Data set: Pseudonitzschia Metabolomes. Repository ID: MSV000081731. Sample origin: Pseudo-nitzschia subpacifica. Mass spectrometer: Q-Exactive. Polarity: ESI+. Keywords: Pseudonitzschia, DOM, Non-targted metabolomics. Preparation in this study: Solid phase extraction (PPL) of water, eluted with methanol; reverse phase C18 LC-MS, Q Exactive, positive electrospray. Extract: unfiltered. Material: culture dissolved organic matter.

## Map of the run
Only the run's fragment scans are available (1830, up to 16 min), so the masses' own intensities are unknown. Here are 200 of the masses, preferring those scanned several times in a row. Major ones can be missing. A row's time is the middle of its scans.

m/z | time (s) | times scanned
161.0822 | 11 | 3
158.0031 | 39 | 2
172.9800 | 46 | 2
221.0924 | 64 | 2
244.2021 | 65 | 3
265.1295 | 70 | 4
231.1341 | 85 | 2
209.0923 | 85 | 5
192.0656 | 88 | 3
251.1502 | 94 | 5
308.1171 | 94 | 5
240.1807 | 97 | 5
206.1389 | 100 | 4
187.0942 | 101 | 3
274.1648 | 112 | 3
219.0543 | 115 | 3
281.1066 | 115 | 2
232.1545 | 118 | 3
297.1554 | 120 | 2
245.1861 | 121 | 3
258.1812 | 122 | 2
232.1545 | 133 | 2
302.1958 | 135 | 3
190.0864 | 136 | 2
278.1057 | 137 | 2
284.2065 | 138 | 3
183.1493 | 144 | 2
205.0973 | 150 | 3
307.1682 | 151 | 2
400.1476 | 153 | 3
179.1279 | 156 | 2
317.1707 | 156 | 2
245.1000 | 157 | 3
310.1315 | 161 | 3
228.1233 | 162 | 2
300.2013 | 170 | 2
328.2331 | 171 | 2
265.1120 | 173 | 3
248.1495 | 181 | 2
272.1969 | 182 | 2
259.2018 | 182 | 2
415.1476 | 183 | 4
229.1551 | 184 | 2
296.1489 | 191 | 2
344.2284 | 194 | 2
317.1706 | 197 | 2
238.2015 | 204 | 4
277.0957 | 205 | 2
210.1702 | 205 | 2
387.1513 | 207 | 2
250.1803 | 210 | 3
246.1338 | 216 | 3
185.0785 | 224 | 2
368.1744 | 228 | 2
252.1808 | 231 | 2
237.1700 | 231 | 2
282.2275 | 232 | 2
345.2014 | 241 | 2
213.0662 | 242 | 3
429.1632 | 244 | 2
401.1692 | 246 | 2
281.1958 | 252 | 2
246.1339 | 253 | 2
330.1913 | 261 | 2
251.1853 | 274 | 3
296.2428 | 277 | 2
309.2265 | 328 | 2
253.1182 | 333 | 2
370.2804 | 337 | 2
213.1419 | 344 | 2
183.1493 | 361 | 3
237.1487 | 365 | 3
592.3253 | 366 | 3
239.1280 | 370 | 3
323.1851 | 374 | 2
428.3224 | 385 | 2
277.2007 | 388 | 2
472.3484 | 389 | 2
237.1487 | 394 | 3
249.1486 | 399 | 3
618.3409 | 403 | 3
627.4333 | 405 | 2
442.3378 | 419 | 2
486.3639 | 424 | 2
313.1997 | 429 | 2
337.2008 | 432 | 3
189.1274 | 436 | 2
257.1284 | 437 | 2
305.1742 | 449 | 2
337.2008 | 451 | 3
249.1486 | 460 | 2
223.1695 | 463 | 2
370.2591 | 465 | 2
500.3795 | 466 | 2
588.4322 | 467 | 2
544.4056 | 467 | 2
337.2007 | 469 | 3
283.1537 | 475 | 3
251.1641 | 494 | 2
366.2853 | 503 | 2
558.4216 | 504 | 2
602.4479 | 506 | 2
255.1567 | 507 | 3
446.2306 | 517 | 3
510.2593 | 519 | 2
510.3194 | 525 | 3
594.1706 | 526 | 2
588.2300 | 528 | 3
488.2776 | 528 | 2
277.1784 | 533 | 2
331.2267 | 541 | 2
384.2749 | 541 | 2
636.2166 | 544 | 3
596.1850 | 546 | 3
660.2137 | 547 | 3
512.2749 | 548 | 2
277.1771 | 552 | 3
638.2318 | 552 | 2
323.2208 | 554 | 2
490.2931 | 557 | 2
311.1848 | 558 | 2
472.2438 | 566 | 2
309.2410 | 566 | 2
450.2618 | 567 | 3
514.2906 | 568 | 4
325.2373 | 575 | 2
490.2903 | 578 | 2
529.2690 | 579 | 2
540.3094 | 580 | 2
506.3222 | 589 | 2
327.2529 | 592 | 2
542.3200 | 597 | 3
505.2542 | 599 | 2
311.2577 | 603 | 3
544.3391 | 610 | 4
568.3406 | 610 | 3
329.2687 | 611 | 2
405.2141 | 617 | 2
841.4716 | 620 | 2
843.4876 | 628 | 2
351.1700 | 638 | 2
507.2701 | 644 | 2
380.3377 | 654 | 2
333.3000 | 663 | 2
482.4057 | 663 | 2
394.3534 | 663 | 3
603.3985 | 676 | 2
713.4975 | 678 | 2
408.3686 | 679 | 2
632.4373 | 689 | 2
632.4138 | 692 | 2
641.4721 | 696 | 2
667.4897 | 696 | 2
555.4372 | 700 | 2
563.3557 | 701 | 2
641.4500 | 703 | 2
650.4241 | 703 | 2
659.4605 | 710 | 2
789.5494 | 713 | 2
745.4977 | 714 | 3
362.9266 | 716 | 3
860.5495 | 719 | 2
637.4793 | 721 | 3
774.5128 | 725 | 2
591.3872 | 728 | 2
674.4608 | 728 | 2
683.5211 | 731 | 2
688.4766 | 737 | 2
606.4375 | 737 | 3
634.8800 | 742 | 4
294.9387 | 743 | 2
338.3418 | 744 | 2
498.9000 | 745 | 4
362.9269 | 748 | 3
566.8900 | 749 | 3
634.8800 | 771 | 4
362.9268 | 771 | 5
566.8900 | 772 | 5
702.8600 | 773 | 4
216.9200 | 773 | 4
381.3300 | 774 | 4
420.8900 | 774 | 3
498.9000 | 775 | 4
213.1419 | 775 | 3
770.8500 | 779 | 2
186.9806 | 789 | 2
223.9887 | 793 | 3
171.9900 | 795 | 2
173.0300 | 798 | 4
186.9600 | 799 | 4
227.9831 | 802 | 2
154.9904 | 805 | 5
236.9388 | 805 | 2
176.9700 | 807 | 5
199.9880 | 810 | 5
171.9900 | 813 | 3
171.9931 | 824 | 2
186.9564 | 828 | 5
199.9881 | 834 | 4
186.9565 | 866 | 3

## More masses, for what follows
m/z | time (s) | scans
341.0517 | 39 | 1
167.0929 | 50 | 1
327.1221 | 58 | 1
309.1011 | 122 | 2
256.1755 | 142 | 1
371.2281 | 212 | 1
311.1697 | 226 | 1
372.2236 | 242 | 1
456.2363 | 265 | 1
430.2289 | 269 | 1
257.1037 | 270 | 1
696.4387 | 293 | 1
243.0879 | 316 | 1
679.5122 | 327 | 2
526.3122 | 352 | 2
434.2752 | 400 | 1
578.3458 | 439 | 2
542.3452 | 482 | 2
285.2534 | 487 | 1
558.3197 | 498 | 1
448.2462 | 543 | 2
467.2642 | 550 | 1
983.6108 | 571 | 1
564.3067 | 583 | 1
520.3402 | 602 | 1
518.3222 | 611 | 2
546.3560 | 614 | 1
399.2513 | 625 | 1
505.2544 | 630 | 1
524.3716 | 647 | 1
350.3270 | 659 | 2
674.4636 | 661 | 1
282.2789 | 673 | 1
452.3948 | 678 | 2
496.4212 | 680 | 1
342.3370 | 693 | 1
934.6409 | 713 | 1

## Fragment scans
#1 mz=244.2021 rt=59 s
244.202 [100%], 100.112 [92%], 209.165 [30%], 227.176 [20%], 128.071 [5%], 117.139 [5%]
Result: Tentatively N'-(6-aminohexyl)hexanediamide, NCCCCCCNC(=O)CCCCC(N)=O (C12H25N3O2, [M+H]+). Confidence 0.52.
Chance of each structure for C12H25N3O2 [M+H]+:
  N'-(6-aminohexyl)hexanediamide, NCCCCCCNC(=O)CCCCC(N)=O: 52%
  other: 48%
Peaks:
  m/z 244.202 C12H26N3O2+ precursor
  m/z 227.176 C12H23N2O2+ loss of NH3
  m/z 209.165 C12H21N2O+ loss of H2O + NH3
  m/z 128.071 C6H10NO2+
  m/z 117.139 C6H17N2+
  m/z 100.112 C6H14N+

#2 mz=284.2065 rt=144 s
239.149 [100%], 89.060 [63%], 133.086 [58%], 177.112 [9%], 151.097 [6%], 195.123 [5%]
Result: Tentatively 3,6,9,12,15-Pentaoxaheptadecan-1-ol, CCOCCOCCOCCOCCOCCO (C12H26O6, [M+NH4]+). Confidence 0.55.
Chance of each structure for C12H26O6 [M+NH4]+:
  3,6,9,12,15-Pentaoxaheptadecan-1-ol, CCOCCOCCOCCOCCOCCO: 55%
  other: 45%
Peaks:
  m/z 239.149 C10H23O6+ loss of C2H7N
  m/z 195.123 C8H19O5+ loss of C4H11NO
  m/z 151.097 C6H15O4+
  m/z 133.086 C6H13O3+
  m/z 89.060 C4H9O2+

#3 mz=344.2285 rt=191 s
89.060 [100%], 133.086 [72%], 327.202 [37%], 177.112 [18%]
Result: heptaethylene glycol, OCCOCCOCCOCCOCCOCCOCCO; C14H30O8, [M+NH4]+. No standard was run. Confidence 0.96.
Chance of each structure for C14H30O8 [M+NH4]+:
  heptaethylene glycol, OCCOCCOCCOCCOCCOCCOCCO: 96%
  other: 4%
Peaks:
  m/z 327.202 C14H31O8+ loss of NH3
  m/z 177.112 C8H17O4+
  m/z 133.086 C6H13O3+
  m/z 89.060 C4H9O2+

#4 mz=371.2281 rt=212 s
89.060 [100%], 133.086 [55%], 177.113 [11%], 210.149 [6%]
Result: Octaethylene glycol, OCCOCCOCCOCCOCCOCCOCCOCCO; C16H34O9, [M+H]+. No standard was run. Confidence 0.92.
Chance of each structure for C16H34O9 [M+H]+:
  Octaethylene glycol, OCCOCCOCCOCCOCCOCCOCCOCCO: 92%
  other: 8%
Peaks:
  m/z 177.113 C8H17O4+
  m/z 133.086 C6H13O3+
  m/z 89.060 C4H9O2+

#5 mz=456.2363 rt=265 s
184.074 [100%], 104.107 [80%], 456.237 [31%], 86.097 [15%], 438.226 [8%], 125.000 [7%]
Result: A weak lead: LPC 11:1;O2, C19H38NO9P, [M+H]+. Confidence 0.91.
Peaks:
  m/z 456.237 C19H39NO9P+ precursor
  m/z 438.226 C19H37NO8P+ loss of H2O
  m/z 184.074 C5H15NO4P+
  m/z 125.000 C2H6O4P+
  m/z 104.107 C5H14NO+
  m/z 86.097 C5H12N+

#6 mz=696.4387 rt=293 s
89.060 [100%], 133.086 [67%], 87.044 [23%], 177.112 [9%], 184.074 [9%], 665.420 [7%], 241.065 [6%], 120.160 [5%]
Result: Likely HO-PEG15-OH, OCCOCCOCCOCCOCCOCCOCCOCCOCCOCCOCCOCCOCCOCCOCCO (C30H62O16, [M+NH4]+). Confidence 0.88.
Chance of each structure for C30H62O16 [M+NH4]+:
  HO-PEG15-OH, OCCOCCOCCOCCOCCOCCOCCOCCOCCOCCOCCOCCOCCOCCOCCO: 88%
  other: 12%
Peaks:
  m/z 177.112 C8H17O4+
  m/z 133.086 C6H13O3+
  m/z 89.060 C4H9O2+
  m/z 87.044 C4H7O2+

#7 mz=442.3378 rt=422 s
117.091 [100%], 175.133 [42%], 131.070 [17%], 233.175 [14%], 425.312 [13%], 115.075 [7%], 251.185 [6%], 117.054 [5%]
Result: Likely PPG (7), CC(O)COC(C)COC(C)COC(C)COC(C)COC(C)COC(C)CO (C21H44O8, [M+NH4]+). Confidence 0.75.
Chance of each structure for C21H44O8 [M+NH4]+:
  PPG (7), CC(O)COC(C)COC(C)COC(C)COC(C)COC(C)COC(C)CO: 75%
  CC(O)COCC(C)OCC(C)OCC(C)OCC(C)OCC(C)OCC(C)O: 4%
  other: 21%
Peaks:
  m/z 425.312 C21H45O8+ loss of NH3
  m/z 251.185 C12H27O5+
  m/z 233.175 C12H25O4+
  m/z 175.133 C9H19O3+
  m/z 131.070 C6H11O3+
  m/z 117.091 C6H13O2+
  m/z 117.054 C5H9O3+
  m/z 115.075 C6H11O2+

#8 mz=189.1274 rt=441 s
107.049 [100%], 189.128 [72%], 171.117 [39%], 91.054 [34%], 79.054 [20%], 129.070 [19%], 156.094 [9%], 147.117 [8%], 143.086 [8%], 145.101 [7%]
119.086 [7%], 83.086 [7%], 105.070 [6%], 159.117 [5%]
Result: Neutral formula C13H16O ([M+H]+); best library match Cyclohexylphenylketone, SMILES O=C(c1ccccc1)C1CCCCC1.
Peaks:
  m/z 189.128 C13H17O+ precursor
  m/z 171.117 C13H15+ loss of H2O
  m/z 143.086 C11H11+ loss of C2H6O
  m/z 129.070 C10H9+ loss of C3H8O
  m/z 119.086 C9H11+ loss of C4H6O
  m/z 107.049 C7H7O+ loss of C6H10
  m/z 105.070 C8H9+ loss of C5H8O
  m/z 91.054 C7H7+ loss of C6H10O
  m/z 83.086 C6H11+
  m/z 79.054 C6H7+

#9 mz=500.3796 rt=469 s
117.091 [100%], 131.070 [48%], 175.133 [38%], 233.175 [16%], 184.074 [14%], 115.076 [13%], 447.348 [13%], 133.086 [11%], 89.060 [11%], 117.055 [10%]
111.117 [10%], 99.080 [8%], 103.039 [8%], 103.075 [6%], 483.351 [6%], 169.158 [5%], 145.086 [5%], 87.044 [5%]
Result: Likely PPG (8), CC(O)COC(C)COC(C)COC(C)COC(C)COC(C)COC(C)COC(C)CO or a close isomer (C24H50O9, [M+NH4]+). Confidence 0.75. Likely class: Organooxygen compounds.
Chance of each structure for C24H50O9 [M+NH4]+:
  PPG (8), CC(O)COC(C)COC(C)COC(C)COC(C)COC(C)COC(C)COC(C)CO: 22%
  OCCCOCCCOCCCOCCCOCCCOCCCOCCCOCCCO: 10%
  other: 68%
Peaks:
  m/z 233.175 C12H25O4+
  m/z 175.133 C9H19O3+
  m/z 169.158 C11H21O+
  m/z 145.086 C7H13O3+
  m/z 133.086 C6H13O3+
  m/z 131.070 C6H11O3+
  m/z 117.091 C6H13O2+
  m/z 117.055 C5H9O3+
  m/z 115.076 C6H11O2+
  m/z 111.117 C8H15+
  m/z 103.075 C5H11O2+
  m/z 103.039 C4H7O3+
  m/z 99.080 C6H11O+
  m/z 89.060 C4H9O2+
  m/z 87.044 C4H7O2+

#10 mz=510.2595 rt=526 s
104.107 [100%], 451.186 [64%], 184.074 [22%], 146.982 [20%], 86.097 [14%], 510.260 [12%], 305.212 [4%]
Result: Likely the lipid LPC 16:4 (C24H42NO7P, [M+Na]+). Confidence 0.75.
Peaks:
  m/z 510.260 C24H42NNaO7P+ precursor
  m/z 451.186 C21H33NaO7P+ loss of C3H9N
  m/z 305.212 C19H29O3+
  m/z 146.982 C2H5NaO4P+
  m/z 104.107 C5H14NO+
  m/z 86.097 C5H12N+

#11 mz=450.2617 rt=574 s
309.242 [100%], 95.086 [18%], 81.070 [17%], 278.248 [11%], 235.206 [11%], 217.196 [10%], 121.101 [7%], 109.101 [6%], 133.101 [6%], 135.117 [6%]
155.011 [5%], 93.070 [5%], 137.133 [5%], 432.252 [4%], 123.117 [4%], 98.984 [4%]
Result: Level 3: LPE 16:2 | C21H40NO7P | [M+H]+.
Peaks:
  m/z 432.252 C21H39NO6P+ loss of H2O
  m/z 309.242 C19H33O3+
  m/z 278.248 C18H32NO+
  m/z 235.206 C16H27O+
  m/z 217.196 C16H25+
  m/z 155.011 C3H8O5P+
  m/z 137.133 C10H17+
  m/z 135.117 C10H15+
  m/z 133.101 C10H13+
  m/z 123.117 C9H15+
  m/z 121.101 C9H13+
  m/z 109.101 C8H13+
  m/z 98.984 H4O4P+
  m/z 95.086 C7H11+
  m/z 93.070 C7H9+
  m/z 81.070 C6H9+

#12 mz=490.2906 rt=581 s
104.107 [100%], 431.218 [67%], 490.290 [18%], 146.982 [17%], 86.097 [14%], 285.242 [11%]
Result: [M+Na]+ of LPC 14:0, C22H46NO7P; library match, given at the level the spectrum supports.
Peaks:
  m/z 490.290 C22H46NNaO7P+ precursor
  m/z 431.218 C19H37NaO7P+ loss of C3H9N
  m/z 285.242 C17H33O3+
  m/z 146.982 C2H5NaO4P+
  m/z 104.107 C5H14NO+
  m/z 86.097 C5H12N+

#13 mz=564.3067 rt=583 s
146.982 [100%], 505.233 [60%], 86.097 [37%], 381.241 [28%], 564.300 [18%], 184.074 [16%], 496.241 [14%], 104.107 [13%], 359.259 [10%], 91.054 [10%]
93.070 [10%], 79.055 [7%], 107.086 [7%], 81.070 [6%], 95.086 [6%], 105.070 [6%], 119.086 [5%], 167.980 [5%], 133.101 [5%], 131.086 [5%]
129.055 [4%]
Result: Likely the lipid LPC 20:5 (C28H48NO7P, [M+Na]+). Confidence 0.80.
Peaks:
  m/z 505.233 C25H39NaO7P+ loss of C3H9N
  m/z 359.259 C23H35O3+
  m/z 146.982 C2H5NaO4P+
  m/z 133.101 C10H13+
  m/z 131.086 C10H11+
  m/z 129.055 C6H9O3+
  m/z 119.086 C9H11+
  m/z 107.086 C8H11+
  m/z 105.070 C8H9+
  m/z 104.107 C5H14NO+
  m/z 95.086 C7H11+
  m/z 93.070 C7H9+
  m/z 91.054 C7H7+
  m/z 86.097 C5H12N+
  m/z 81.070 C6H9+
  m/z 79.055 C6H7+

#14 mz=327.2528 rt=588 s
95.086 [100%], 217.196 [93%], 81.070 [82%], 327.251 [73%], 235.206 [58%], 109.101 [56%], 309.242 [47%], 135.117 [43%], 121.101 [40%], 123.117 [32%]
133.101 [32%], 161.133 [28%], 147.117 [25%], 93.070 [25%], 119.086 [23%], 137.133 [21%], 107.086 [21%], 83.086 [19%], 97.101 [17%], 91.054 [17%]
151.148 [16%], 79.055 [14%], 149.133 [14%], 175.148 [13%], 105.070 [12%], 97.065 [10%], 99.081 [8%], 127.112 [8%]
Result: Tentative: Neodihydroprotolichesterinic acid (C19H34O4, [M+H]+), CC1C(=O)OC(CCCCCCCCCC(C)(C)C)C1C(=O)O, or a close isomer. Alternative with the same formula: Nephromopsic acid (CCCCCCCCCCCCCC1OC(=O)C(C)C1C(=O)O).
Peaks:
  m/z 327.251 C19H35O4+ precursor
  m/z 309.242 C19H33O3+ loss of H2O
  m/z 217.196 C16H25+
  m/z 175.148 C13H19+
  m/z 161.133 C12H17+
  m/z 151.148 C11H19+
  m/z 147.117 C11H15+
  m/z 137.133 C10H17+
  m/z 135.117 C10H15+
  m/z 133.101 C10H13+
  m/z 123.117 C9H15+
  m/z 121.101 C9H13+
  m/z 119.086 C9H11+
  m/z 109.101 C8H13+
  m/z 107.086 C8H11+
  m/z 105.070 C8H9+
  m/z 97.101 C7H13+
  m/z 95.086 C7H11+
  m/z 93.070 C7H9+
  m/z 91.054 C7H7+
  m/z 83.086 C6H11+
  m/z 81.070 C6H9+
  m/z 79.055 C6H7+

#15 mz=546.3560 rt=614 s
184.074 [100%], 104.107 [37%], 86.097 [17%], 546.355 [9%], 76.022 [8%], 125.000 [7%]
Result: Likely the lipid LPC 20:3 (C28H52NO7P, [M+H]+). Confidence 0.71.
Peaks:
  m/z 546.355 C28H53NO7P+ precursor
  m/z 184.074 C5H15NO4P+
  m/z 125.000 C2H6O4P+
  m/z 104.107 C5H14NO+
  m/z 86.097 C5H12N+

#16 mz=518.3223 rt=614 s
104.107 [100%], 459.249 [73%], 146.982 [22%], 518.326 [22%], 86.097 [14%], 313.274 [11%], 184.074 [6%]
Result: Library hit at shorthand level: LPC 16:0 | C24H50NO7P | [M+Na]+. The spectrum gives chain length, not branching or attachment site.
Peaks:
  m/z 518.326 C24H50NNaO7P+ precursor
  m/z 459.249 C21H41NaO7P+ loss of C3H9N
  m/z 313.274 C19H37O3+
  m/z 146.982 C2H5NaO4P+
  m/z 104.107 C5H14NO+
  m/z 86.097 C5H12N+

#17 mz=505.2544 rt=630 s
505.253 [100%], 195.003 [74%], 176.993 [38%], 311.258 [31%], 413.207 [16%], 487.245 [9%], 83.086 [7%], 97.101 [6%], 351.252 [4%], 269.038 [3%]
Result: Lipid LPG 16:1 (C22H43O9P, [M+Na]+); chains and positions are not fixed. Confidence 0.98.
Peaks:
  m/z 505.253 C22H43NaO9P+ precursor
  m/z 487.245 C22H41NaO8P+ loss of H2O
  m/z 413.207 C19H35NaO6P+ loss of C3H8O3
  m/z 351.252 C19H36NaO4+
  m/z 311.258 C19H35O3+
  m/z 195.003 C3H9NaO6P+
  m/z 176.993 C3H7NaO5P+
  m/z 97.101 C7H13+
  m/z 83.086 C6H11+

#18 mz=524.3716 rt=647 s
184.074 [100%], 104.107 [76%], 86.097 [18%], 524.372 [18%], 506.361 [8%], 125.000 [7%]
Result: Level 3: LPC 18:0 | C26H54NO7P | [M+H]+.
Peaks:
  m/z 524.372 C26H55NO7P+ precursor
  m/z 506.361 C26H53NO6P+ loss of H2O
  m/z 184.074 C5H15NO4P+
  m/z 125.000 C2H6O4P+
  m/z 104.107 C5H14NO+
  m/z 86.097 C5H12N+

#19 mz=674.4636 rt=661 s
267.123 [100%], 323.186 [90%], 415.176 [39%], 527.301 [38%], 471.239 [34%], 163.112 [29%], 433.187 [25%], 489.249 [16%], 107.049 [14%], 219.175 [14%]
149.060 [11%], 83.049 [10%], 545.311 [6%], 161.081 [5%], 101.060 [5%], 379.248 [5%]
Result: Likely CC(C)(C)c1cc(CCC(=O)OCC(CO)(CO)COC(=O)CCc2cc(C(C)(C)C)c(O)c(C(C)(C)C)c2)cc(C(C)(C)C)c1O (C39H60O8, [M+NH4]+). Confidence 0.77.
Chance of each structure for C39H60O8 [M+NH4]+:
  CC(C)(C)c1cc(CCC(=O)OCC(CO)(CO)COC(=O)CCc2cc(C(C)(C)C)c(O)c(C(C)(C)C)c2)cc(C(C)(C)C)c1O: 77%
  other: 23%
Peaks:
  m/z 545.311 C31H45O8+
  m/z 489.249 C27H37O8+
  m/z 433.187 C23H29O8+
  m/z 379.248 C22H35O5+
  m/z 323.186 C18H27O5+
  m/z 267.123 C14H19O5+
  m/z 219.175 C15H23O+
  m/z 163.112 C11H15O+
  m/z 161.081 C7H13O4+
  m/z 149.060 C9H9O2+
  m/z 107.049 C7H7O+ hydroxybenzyl
  m/z 101.060 C5H9O2+
  m/z 83.049 C5H7O+

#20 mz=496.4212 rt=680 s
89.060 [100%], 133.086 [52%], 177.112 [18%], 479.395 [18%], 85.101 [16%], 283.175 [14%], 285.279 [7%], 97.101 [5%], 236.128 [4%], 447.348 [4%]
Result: [M+NH4]+ of C26H54O7; a weak lead is 3,6,9,12,15,18-Hexaoxadotriacontan-1-ol, CCCCCCCCCCCCCCOCCOCCOCCOCCOCCOCCO or something close to it. Confidence 0.59. Likely class: Organooxygen compounds.
Peaks:
  m/z 479.395 C26H55O7+ loss of NH3
  m/z 283.175 C12H27O7+
  m/z 97.101 C7H13+
  m/z 85.101 C6H13+

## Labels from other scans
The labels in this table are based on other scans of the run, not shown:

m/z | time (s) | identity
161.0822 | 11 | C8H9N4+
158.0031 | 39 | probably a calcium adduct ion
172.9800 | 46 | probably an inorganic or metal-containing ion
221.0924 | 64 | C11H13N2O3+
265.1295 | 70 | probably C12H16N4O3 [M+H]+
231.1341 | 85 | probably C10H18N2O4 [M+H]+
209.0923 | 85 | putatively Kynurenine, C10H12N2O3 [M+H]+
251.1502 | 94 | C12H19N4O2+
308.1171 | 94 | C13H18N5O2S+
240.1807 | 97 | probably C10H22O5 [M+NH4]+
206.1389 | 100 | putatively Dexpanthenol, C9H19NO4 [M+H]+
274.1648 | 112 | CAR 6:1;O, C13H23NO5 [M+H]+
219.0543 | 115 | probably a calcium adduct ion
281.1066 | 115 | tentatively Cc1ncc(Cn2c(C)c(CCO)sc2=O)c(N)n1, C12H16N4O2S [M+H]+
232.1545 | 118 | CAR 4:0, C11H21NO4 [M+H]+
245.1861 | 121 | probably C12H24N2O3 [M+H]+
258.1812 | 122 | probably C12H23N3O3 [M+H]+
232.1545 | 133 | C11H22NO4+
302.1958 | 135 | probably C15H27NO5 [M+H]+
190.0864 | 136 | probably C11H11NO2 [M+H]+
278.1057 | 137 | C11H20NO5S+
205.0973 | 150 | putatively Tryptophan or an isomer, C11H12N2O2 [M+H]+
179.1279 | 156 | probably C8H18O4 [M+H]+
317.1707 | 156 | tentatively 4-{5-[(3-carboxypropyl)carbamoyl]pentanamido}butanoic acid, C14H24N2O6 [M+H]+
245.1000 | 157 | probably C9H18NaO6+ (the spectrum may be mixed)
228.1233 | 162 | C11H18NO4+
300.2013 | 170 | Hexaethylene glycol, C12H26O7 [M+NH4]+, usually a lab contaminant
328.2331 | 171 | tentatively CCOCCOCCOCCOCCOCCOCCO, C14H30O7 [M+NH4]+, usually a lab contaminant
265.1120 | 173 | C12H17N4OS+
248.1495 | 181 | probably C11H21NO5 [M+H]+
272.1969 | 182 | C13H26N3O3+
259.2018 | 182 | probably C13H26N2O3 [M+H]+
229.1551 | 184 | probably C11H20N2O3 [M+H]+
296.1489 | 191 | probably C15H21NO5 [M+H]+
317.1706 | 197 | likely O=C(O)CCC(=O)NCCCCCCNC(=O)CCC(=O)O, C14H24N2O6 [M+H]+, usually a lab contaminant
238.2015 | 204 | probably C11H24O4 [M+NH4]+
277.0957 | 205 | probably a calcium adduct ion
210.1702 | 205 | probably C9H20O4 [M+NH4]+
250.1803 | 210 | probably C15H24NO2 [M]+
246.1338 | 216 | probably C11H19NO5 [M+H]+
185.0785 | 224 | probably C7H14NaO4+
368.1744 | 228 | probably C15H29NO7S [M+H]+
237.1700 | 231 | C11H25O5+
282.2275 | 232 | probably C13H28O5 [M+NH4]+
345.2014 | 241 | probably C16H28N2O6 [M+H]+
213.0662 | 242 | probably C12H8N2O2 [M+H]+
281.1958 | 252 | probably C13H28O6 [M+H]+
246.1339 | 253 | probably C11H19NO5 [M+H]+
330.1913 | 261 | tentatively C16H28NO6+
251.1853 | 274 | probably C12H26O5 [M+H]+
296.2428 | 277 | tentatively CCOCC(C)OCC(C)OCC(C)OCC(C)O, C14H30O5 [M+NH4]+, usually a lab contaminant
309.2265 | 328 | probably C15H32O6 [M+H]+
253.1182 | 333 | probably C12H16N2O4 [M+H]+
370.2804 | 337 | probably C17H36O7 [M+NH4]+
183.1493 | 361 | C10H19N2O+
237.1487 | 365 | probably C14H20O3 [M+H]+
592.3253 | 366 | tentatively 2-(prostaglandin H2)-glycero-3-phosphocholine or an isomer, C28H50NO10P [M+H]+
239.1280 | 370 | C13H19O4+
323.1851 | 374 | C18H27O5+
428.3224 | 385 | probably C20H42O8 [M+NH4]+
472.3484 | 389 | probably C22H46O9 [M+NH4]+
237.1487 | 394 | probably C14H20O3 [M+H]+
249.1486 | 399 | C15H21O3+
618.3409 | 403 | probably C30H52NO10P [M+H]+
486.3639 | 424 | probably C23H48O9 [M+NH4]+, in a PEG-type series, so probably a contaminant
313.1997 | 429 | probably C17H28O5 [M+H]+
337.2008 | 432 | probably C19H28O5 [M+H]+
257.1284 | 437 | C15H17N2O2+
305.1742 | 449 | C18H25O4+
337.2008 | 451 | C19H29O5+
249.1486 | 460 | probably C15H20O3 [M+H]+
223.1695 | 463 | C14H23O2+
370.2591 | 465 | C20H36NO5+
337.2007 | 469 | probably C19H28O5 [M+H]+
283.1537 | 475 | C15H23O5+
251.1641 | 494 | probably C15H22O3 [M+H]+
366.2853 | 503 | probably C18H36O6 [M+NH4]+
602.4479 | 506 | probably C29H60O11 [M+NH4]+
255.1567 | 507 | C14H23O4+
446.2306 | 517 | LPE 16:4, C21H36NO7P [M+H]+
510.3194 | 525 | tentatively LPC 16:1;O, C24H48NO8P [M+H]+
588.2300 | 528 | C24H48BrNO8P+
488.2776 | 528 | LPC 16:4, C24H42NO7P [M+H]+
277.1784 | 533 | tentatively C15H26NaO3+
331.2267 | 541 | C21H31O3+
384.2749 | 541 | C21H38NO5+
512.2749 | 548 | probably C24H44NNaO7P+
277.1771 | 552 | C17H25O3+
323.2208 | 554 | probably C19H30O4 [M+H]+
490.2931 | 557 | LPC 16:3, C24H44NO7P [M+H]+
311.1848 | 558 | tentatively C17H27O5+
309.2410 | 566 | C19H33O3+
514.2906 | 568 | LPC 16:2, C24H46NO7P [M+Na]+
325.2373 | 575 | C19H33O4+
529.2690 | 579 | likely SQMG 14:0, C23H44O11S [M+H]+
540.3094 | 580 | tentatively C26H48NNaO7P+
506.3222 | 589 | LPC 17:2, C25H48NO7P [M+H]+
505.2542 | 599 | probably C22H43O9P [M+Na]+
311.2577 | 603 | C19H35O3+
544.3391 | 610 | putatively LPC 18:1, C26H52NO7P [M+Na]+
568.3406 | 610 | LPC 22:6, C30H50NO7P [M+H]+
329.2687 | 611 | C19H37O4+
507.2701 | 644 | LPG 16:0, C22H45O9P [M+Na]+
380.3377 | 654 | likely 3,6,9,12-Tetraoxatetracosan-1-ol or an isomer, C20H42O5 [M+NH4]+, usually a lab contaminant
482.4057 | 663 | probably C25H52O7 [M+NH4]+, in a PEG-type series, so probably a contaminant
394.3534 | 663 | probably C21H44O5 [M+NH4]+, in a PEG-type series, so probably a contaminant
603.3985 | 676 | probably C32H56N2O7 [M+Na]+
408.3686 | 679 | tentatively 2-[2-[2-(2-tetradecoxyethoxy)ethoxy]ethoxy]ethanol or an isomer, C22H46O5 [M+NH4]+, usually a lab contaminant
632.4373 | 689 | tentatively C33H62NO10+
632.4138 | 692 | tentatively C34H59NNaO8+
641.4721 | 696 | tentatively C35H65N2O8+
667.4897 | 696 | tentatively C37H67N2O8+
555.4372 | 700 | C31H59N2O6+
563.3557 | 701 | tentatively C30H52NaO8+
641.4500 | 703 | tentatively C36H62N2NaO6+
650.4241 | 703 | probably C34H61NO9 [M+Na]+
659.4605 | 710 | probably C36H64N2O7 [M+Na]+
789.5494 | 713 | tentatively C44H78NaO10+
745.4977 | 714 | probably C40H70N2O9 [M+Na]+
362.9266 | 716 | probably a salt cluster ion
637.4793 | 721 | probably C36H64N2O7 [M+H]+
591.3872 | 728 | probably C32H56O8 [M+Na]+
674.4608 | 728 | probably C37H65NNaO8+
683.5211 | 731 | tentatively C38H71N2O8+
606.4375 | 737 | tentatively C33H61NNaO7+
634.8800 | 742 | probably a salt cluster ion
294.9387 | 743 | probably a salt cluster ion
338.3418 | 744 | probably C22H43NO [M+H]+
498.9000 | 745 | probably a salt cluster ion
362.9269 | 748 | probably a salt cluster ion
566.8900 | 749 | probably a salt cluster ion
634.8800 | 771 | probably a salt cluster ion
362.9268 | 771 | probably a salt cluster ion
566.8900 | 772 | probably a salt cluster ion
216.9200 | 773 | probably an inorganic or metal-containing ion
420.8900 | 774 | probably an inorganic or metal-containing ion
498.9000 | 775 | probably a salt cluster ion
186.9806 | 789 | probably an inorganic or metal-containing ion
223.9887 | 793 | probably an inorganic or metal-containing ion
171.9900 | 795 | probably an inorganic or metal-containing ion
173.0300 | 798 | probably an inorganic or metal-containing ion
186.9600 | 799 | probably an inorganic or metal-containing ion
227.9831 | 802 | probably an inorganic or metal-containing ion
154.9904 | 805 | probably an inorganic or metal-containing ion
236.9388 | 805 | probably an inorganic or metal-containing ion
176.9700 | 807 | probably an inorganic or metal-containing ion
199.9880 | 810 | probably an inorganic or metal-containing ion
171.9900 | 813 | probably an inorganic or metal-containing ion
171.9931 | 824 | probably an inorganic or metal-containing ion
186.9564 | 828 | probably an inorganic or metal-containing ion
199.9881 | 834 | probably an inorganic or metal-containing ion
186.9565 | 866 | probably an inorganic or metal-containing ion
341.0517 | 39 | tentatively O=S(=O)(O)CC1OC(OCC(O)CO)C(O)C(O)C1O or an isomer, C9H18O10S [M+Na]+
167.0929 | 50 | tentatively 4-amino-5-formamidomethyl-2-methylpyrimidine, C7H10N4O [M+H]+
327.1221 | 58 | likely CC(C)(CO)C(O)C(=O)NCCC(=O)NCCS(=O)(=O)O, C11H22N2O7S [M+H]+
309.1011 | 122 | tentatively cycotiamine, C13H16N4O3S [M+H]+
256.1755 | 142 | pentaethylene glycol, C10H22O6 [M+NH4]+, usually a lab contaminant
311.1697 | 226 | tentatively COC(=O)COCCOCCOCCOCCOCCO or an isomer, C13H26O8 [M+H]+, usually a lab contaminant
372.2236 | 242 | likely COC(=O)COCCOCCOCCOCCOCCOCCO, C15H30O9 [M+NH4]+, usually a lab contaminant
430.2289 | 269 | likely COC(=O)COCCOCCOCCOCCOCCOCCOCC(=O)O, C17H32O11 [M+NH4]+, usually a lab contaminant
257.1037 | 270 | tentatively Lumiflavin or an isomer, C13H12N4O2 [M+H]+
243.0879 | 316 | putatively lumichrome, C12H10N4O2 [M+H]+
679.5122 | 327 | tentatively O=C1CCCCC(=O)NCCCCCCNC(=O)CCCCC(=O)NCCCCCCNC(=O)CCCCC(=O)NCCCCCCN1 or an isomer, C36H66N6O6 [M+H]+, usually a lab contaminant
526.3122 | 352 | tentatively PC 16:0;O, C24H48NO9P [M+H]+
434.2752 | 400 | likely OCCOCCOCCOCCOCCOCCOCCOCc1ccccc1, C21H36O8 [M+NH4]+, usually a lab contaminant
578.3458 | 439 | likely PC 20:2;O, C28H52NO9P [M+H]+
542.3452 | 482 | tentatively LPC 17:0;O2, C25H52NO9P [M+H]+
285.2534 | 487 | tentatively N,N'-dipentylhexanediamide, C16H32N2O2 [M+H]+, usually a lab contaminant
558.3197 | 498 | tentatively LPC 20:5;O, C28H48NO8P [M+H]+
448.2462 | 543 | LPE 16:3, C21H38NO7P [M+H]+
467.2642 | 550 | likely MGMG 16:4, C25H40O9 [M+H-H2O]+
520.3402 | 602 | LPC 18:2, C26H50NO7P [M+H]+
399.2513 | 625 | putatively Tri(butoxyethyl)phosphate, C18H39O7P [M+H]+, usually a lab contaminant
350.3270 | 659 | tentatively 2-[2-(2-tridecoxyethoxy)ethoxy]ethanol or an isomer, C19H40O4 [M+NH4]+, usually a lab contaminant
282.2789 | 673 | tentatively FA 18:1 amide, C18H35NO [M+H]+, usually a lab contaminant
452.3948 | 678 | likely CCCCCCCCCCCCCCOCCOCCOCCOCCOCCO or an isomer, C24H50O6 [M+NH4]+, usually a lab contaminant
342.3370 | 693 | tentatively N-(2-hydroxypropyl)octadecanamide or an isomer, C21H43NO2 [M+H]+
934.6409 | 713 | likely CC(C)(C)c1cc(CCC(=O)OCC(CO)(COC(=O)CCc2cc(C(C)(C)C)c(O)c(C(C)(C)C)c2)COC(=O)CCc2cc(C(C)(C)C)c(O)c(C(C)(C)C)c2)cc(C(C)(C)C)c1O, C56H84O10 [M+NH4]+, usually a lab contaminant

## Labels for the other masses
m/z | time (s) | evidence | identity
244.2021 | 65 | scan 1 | tentatively N'-(6-aminohexyl)hexanediamide, C12H25N3O2 [M+H]+, usually a lab contaminant
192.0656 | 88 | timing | probably [M+H-NH3]+ of the molecule that gives 209.0923 (putatively Kynurenine)
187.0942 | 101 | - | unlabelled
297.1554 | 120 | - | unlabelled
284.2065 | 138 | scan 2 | tentatively 3,6,9,12,15-Pentaoxaheptadecan-1-ol, C12H26O6 [M+NH4]+, usually a lab contaminant
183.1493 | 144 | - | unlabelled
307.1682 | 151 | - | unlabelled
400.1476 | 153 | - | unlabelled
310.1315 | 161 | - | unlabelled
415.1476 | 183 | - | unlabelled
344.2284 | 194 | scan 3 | heptaethylene glycol, C14H30O8 [M+NH4]+, usually a lab contaminant
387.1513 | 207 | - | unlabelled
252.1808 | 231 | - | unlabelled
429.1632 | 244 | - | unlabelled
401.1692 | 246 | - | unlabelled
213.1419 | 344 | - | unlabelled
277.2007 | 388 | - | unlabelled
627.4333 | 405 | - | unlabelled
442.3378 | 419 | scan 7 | likely PPG (7), C21H44O8 [M+NH4]+, usually a lab contaminant
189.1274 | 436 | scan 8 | putatively Cyclohexylphenylketone, C13H16O [M+H]+
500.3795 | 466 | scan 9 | likely PPG (8) or an isomer, C24H50O9 [M+NH4]+, usually a lab contaminant
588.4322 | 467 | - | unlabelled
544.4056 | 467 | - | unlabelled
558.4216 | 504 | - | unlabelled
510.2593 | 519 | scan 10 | likely LPC 16:4, C24H42NO7P [M+Na]+
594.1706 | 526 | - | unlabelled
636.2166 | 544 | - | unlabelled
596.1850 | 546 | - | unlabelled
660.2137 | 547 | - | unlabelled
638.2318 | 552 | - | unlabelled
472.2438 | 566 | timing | probably [M+Na]+ of the molecule that gives 450.2618 (LPE 16:2)
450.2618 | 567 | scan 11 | LPE 16:2, C21H40NO7P [M+H]+
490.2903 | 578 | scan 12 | putatively LPC 14:0, C22H46NO7P [M+Na]+
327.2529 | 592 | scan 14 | tentatively Neodihydroprotolichesterinic acid or an isomer, C19H34O4 [M+H]+
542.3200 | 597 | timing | probably [M+Na]+ of the molecule that gives 520.3402 (LPC 18:2)
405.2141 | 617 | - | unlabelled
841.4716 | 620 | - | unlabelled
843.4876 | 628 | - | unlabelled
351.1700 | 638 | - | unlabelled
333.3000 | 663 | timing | probably [M+H]+ of the molecule that gives 350.3270 (tentatively 2-[2-(2-tridecoxyethoxy)ethoxy]ethanol or an isomer), usually a lab contaminant
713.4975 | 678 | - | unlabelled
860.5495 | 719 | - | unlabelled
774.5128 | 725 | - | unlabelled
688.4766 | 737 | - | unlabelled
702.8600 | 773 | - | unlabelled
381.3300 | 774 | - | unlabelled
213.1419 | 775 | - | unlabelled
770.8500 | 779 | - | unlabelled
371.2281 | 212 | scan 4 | Octaethylene glycol, C16H34O9 [M+H]+, usually a lab contaminant
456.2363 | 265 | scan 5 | tentatively LPC 11:1;O2, C19H38NO9P [M+H]+
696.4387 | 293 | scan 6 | likely HO-PEG15-OH, C30H62O16 [M+NH4]+, usually a lab contaminant
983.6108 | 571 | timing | probably [2M+H]+ of the molecule that gives 514.2906 (LPC 16:2)
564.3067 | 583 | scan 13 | likely LPC 20:5, C28H48NO7P [M+Na]+
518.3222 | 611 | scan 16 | putatively LPC 16:0, C24H50NO7P [M+Na]+
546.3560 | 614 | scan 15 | likely LPC 20:3, C28H52NO7P [M+H]+
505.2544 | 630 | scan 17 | LPG 16:1, C22H43O9P [M+Na]+
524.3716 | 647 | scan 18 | LPC 18:0, C26H54NO7P [M+H]+
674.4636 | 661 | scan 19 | likely CC(C)(C)c1cc(CCC(=O)OCC(CO)(CO)COC(=O)CCc2cc(C(C)(C)C)c(O)c(C(C)(C)C)c2)cc(C(C)(C)C)c1O, C39H60O8 [M+NH4]+, usually a lab contaminant
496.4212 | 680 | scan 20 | tentatively 3,6,9,12,15,18-Hexaoxadotriacontan-1-ol or an isomer, C26H54O7 [M+NH4]+, usually a lab contaminant

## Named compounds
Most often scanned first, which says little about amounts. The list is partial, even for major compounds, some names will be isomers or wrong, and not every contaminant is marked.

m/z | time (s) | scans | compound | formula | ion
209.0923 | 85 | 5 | putatively Kynurenine | C10H12N2O3 | [M+H]+
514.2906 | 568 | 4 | LPC 16:2 | C24H46NO7P | [M+Na]+
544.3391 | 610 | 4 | putatively LPC 18:1 | C26H52NO7P | [M+Na]+
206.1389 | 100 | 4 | putatively Dexpanthenol | C9H19NO4 | [M+H]+
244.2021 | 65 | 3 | tentatively N'-(6-aminohexyl)hexanediamide, usually a lab contaminant | C12H25N3O2 | [M+H]+
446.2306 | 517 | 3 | LPE 16:4 | C21H36NO7P | [M+H]+
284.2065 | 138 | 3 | tentatively 3,6,9,12,15-Pentaoxaheptadecan-1-ol, usually a lab contaminant | C12H26O6 | [M+NH4]+
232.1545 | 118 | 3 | CAR 4:0 | C11H21NO4 | [M+H]+
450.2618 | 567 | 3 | LPE 16:2 | C21H40NO7P | [M+H]+
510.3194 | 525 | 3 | tentatively LPC 16:1;O | C24H48NO8P | [M+H]+
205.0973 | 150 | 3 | putatively Tryptophan or an isomer | C11H12N2O2 | [M+H]+
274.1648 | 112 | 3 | CAR 6:1;O | C13H23NO5 | [M+H]+
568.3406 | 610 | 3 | LPC 22:6 | C30H50NO7P | [M+H]+
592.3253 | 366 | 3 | tentatively 2-(prostaglandin H2)-glycero-3-phosphocholine or an isomer | C28H50NO10P | [M+H]+
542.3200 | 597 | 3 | LPC 18:2 | C26H50NO7P | probably [M+Na]+
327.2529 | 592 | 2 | tentatively Neodihydroprotolichesterinic acid or an isomer | C19H34O4 | [M+H]+
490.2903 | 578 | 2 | putatively LPC 14:0 | C22H46NO7P | [M+Na]+
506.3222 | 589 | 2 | LPC 17:2 | C25H48NO7P | [M+H]+
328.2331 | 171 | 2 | tentatively CCOCCOCCOCCOCCOCCOCCO, usually a lab contaminant | C14H30O7 | [M+NH4]+
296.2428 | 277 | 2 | tentatively CCOCC(C)OCC(C)OCC(C)OCC(C)O, usually a lab contaminant | C14H30O5 | [M+NH4]+
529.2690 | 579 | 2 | likely SQMG 14:0 | C23H44O11S | [M+H]+
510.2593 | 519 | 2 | likely LPC 16:4 | C24H42NO7P | [M+Na]+
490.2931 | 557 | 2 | LPC 16:3 | C24H44NO7P | [M+H]+
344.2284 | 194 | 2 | heptaethylene glycol, usually a lab contaminant | C14H30O8 | [M+NH4]+
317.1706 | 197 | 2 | likely O=C(O)CCC(=O)NCCCCCCNC(=O)CCC(=O)O, usually a lab contaminant | C14H24N2O6 | [M+H]+
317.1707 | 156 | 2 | tentatively 4-{5-[(3-carboxypropyl)carbamoyl]pentanamido}butanoic acid | C14H24N2O6 | [M+H]+
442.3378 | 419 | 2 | likely PPG (7), usually a lab contaminant | C21H44O8 | [M+NH4]+
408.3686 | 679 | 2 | tentatively 2-[2-[2-(2-tetradecoxyethoxy)ethoxy]ethoxy]ethanol or an isomer, usually a lab contaminant | C22H46O5 | [M+NH4]+
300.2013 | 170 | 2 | Hexaethylene glycol, usually a lab contaminant | C12H26O7 | [M+NH4]+
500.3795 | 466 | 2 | likely PPG (8) or an isomer, usually a lab contaminant | C24H50O9 | [M+NH4]+
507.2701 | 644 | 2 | LPG 16:0 | C22H45O9P | [M+Na]+
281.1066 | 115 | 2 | tentatively Cc1ncc(Cn2c(C)c(CCO)sc2=O)c(N)n1 | C12H16N4O2S | [M+H]+
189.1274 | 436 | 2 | putatively Cyclohexylphenylketone | C13H16O | [M+H]+
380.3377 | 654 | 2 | likely 3,6,9,12-Tetraoxatetracosan-1-ol or an isomer, usually a lab contaminant | C20H42O5 | [M+NH4]+
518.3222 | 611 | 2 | putatively LPC 16:0 | C24H50NO7P | [M+Na]+
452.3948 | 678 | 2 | likely CCCCCCCCCCCCCCOCCOCCOCCOCCOCCO or an isomer, usually a lab contaminant | C24H50O6 | [M+NH4]+
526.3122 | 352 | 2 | tentatively PC 16:0;O | C24H48NO9P | [M+H]+
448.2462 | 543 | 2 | LPE 16:3 | C21H38NO7P | [M+H]+
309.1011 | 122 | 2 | tentatively cycotiamine | C13H16N4O3S | [M+H]+
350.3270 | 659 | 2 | tentatively 2-[2-(2-tridecoxyethoxy)ethoxy]ethanol or an isomer, usually a lab contaminant | C19H40O4 | [M+NH4]+
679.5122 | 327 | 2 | tentatively O=C1CCCCC(=O)NCCCCCCNC(=O)CCCCC(=O)NCCCCCCNC(=O)CCCCC(=O)NCCCCCCN1 or an isomer, usually a lab contaminant | C36H66N6O6 | [M+H]+
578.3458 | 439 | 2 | likely PC 20:2;O | C28H52NO9P | [M+H]+
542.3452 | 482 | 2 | tentatively LPC 17:0;O2 | C25H52NO9P | [M+H]+
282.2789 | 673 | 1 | tentatively FA 18:1 amide, usually a lab contaminant | C18H35NO | [M+H]+
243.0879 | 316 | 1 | putatively lumichrome | C12H10N4O2 | [M+H]+
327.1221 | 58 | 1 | likely CC(C)(CO)C(O)C(=O)NCCC(=O)NCCS(=O)(=O)O | C11H22N2O7S | [M+H]+
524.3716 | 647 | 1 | LPC 18:0 | C26H54NO7P | [M+H]+
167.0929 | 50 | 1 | tentatively 4-amino-5-formamidomethyl-2-methylpyrimidine | C7H10N4O | [M+H]+
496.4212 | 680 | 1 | tentatively 3,6,9,12,15,18-Hexaoxadotriacontan-1-ol or an isomer, usually a lab contaminant | C26H54O7 | [M+NH4]+
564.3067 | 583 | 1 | likely LPC 20:5 | C28H48NO7P | [M+Na]+
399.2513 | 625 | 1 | putatively Tri(butoxyethyl)phosphate, usually a lab contaminant | C18H39O7P | [M+H]+
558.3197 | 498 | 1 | tentatively LPC 20:5;O | C28H48NO8P | [M+H]+
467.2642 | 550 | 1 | likely MGMG 16:4 | C25H40O9 | [M+H-H2O]+
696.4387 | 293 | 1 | likely HO-PEG15-OH, usually a lab contaminant | C30H62O16 | [M+NH4]+
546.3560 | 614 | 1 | likely LPC 20:3 | C28H52NO7P | [M+H]+
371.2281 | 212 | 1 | Octaethylene glycol, usually a lab contaminant | C16H34O9 | [M+H]+
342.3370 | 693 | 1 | tentatively N-(2-hydroxypropyl)octadecanamide or an isomer | C21H43NO2 | [M+H]+
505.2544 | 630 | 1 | LPG 16:1 | C22H43O9P | [M+Na]+
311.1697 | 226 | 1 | tentatively COC(=O)COCCOCCOCCOCCOCCO or an isomer, usually a lab contaminant | C13H26O8 | [M+H]+
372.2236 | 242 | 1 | likely COC(=O)COCCOCCOCCOCCOCCOCCO, usually a lab contaminant | C15H30O9 | [M+NH4]+
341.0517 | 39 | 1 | tentatively O=S(=O)(O)CC1OC(OCC(O)CO)C(O)C(O)C1O or an isomer | C9H18O10S | [M+Na]+
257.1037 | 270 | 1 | tentatively Lumiflavin or an isomer | C13H12N4O2 | [M+H]+
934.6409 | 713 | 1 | likely CC(C)(C)c1cc(CCC(=O)OCC(CO)(COC(=O)CCc2cc(C(C)(C)C)c(O)c(C(C)(C)C)c2)COC(=O)CCc2cc(C(C)(C)C)c(O)c(C(C)(C)C)c2)cc(C(C)(C)C)c1O, usually a lab contaminant | C56H84O10 | [M+NH4]+
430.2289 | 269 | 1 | likely COC(=O)COCCOCCOCCOCCOCCOCCOCC(=O)O, usually a lab contaminant | C17H32O11 | [M+NH4]+
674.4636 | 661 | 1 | likely CC(C)(C)c1cc(CCC(=O)OCC(CO)(CO)COC(=O)CCc2cc(C(C)(C)C)c(O)c(C(C)(C)C)c2)cc(C(C)(C)C)c1O, usually a lab contaminant | C39H60O8 | [M+NH4]+
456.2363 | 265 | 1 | tentatively LPC 11:1;O2 | C19H38NO9P | [M+H]+
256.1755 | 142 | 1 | pentaethylene glycol, usually a lab contaminant | C10H22O6 | [M+NH4]+
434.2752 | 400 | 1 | likely OCCOCCOCCOCCOCCOCCOCCOCc1ccccc1, usually a lab contaminant | C21H36O8 | [M+NH4]+
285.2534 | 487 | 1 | tentatively N,N'-dipentylhexanediamide, usually a lab contaminant | C16H32N2O2 | [M+H]+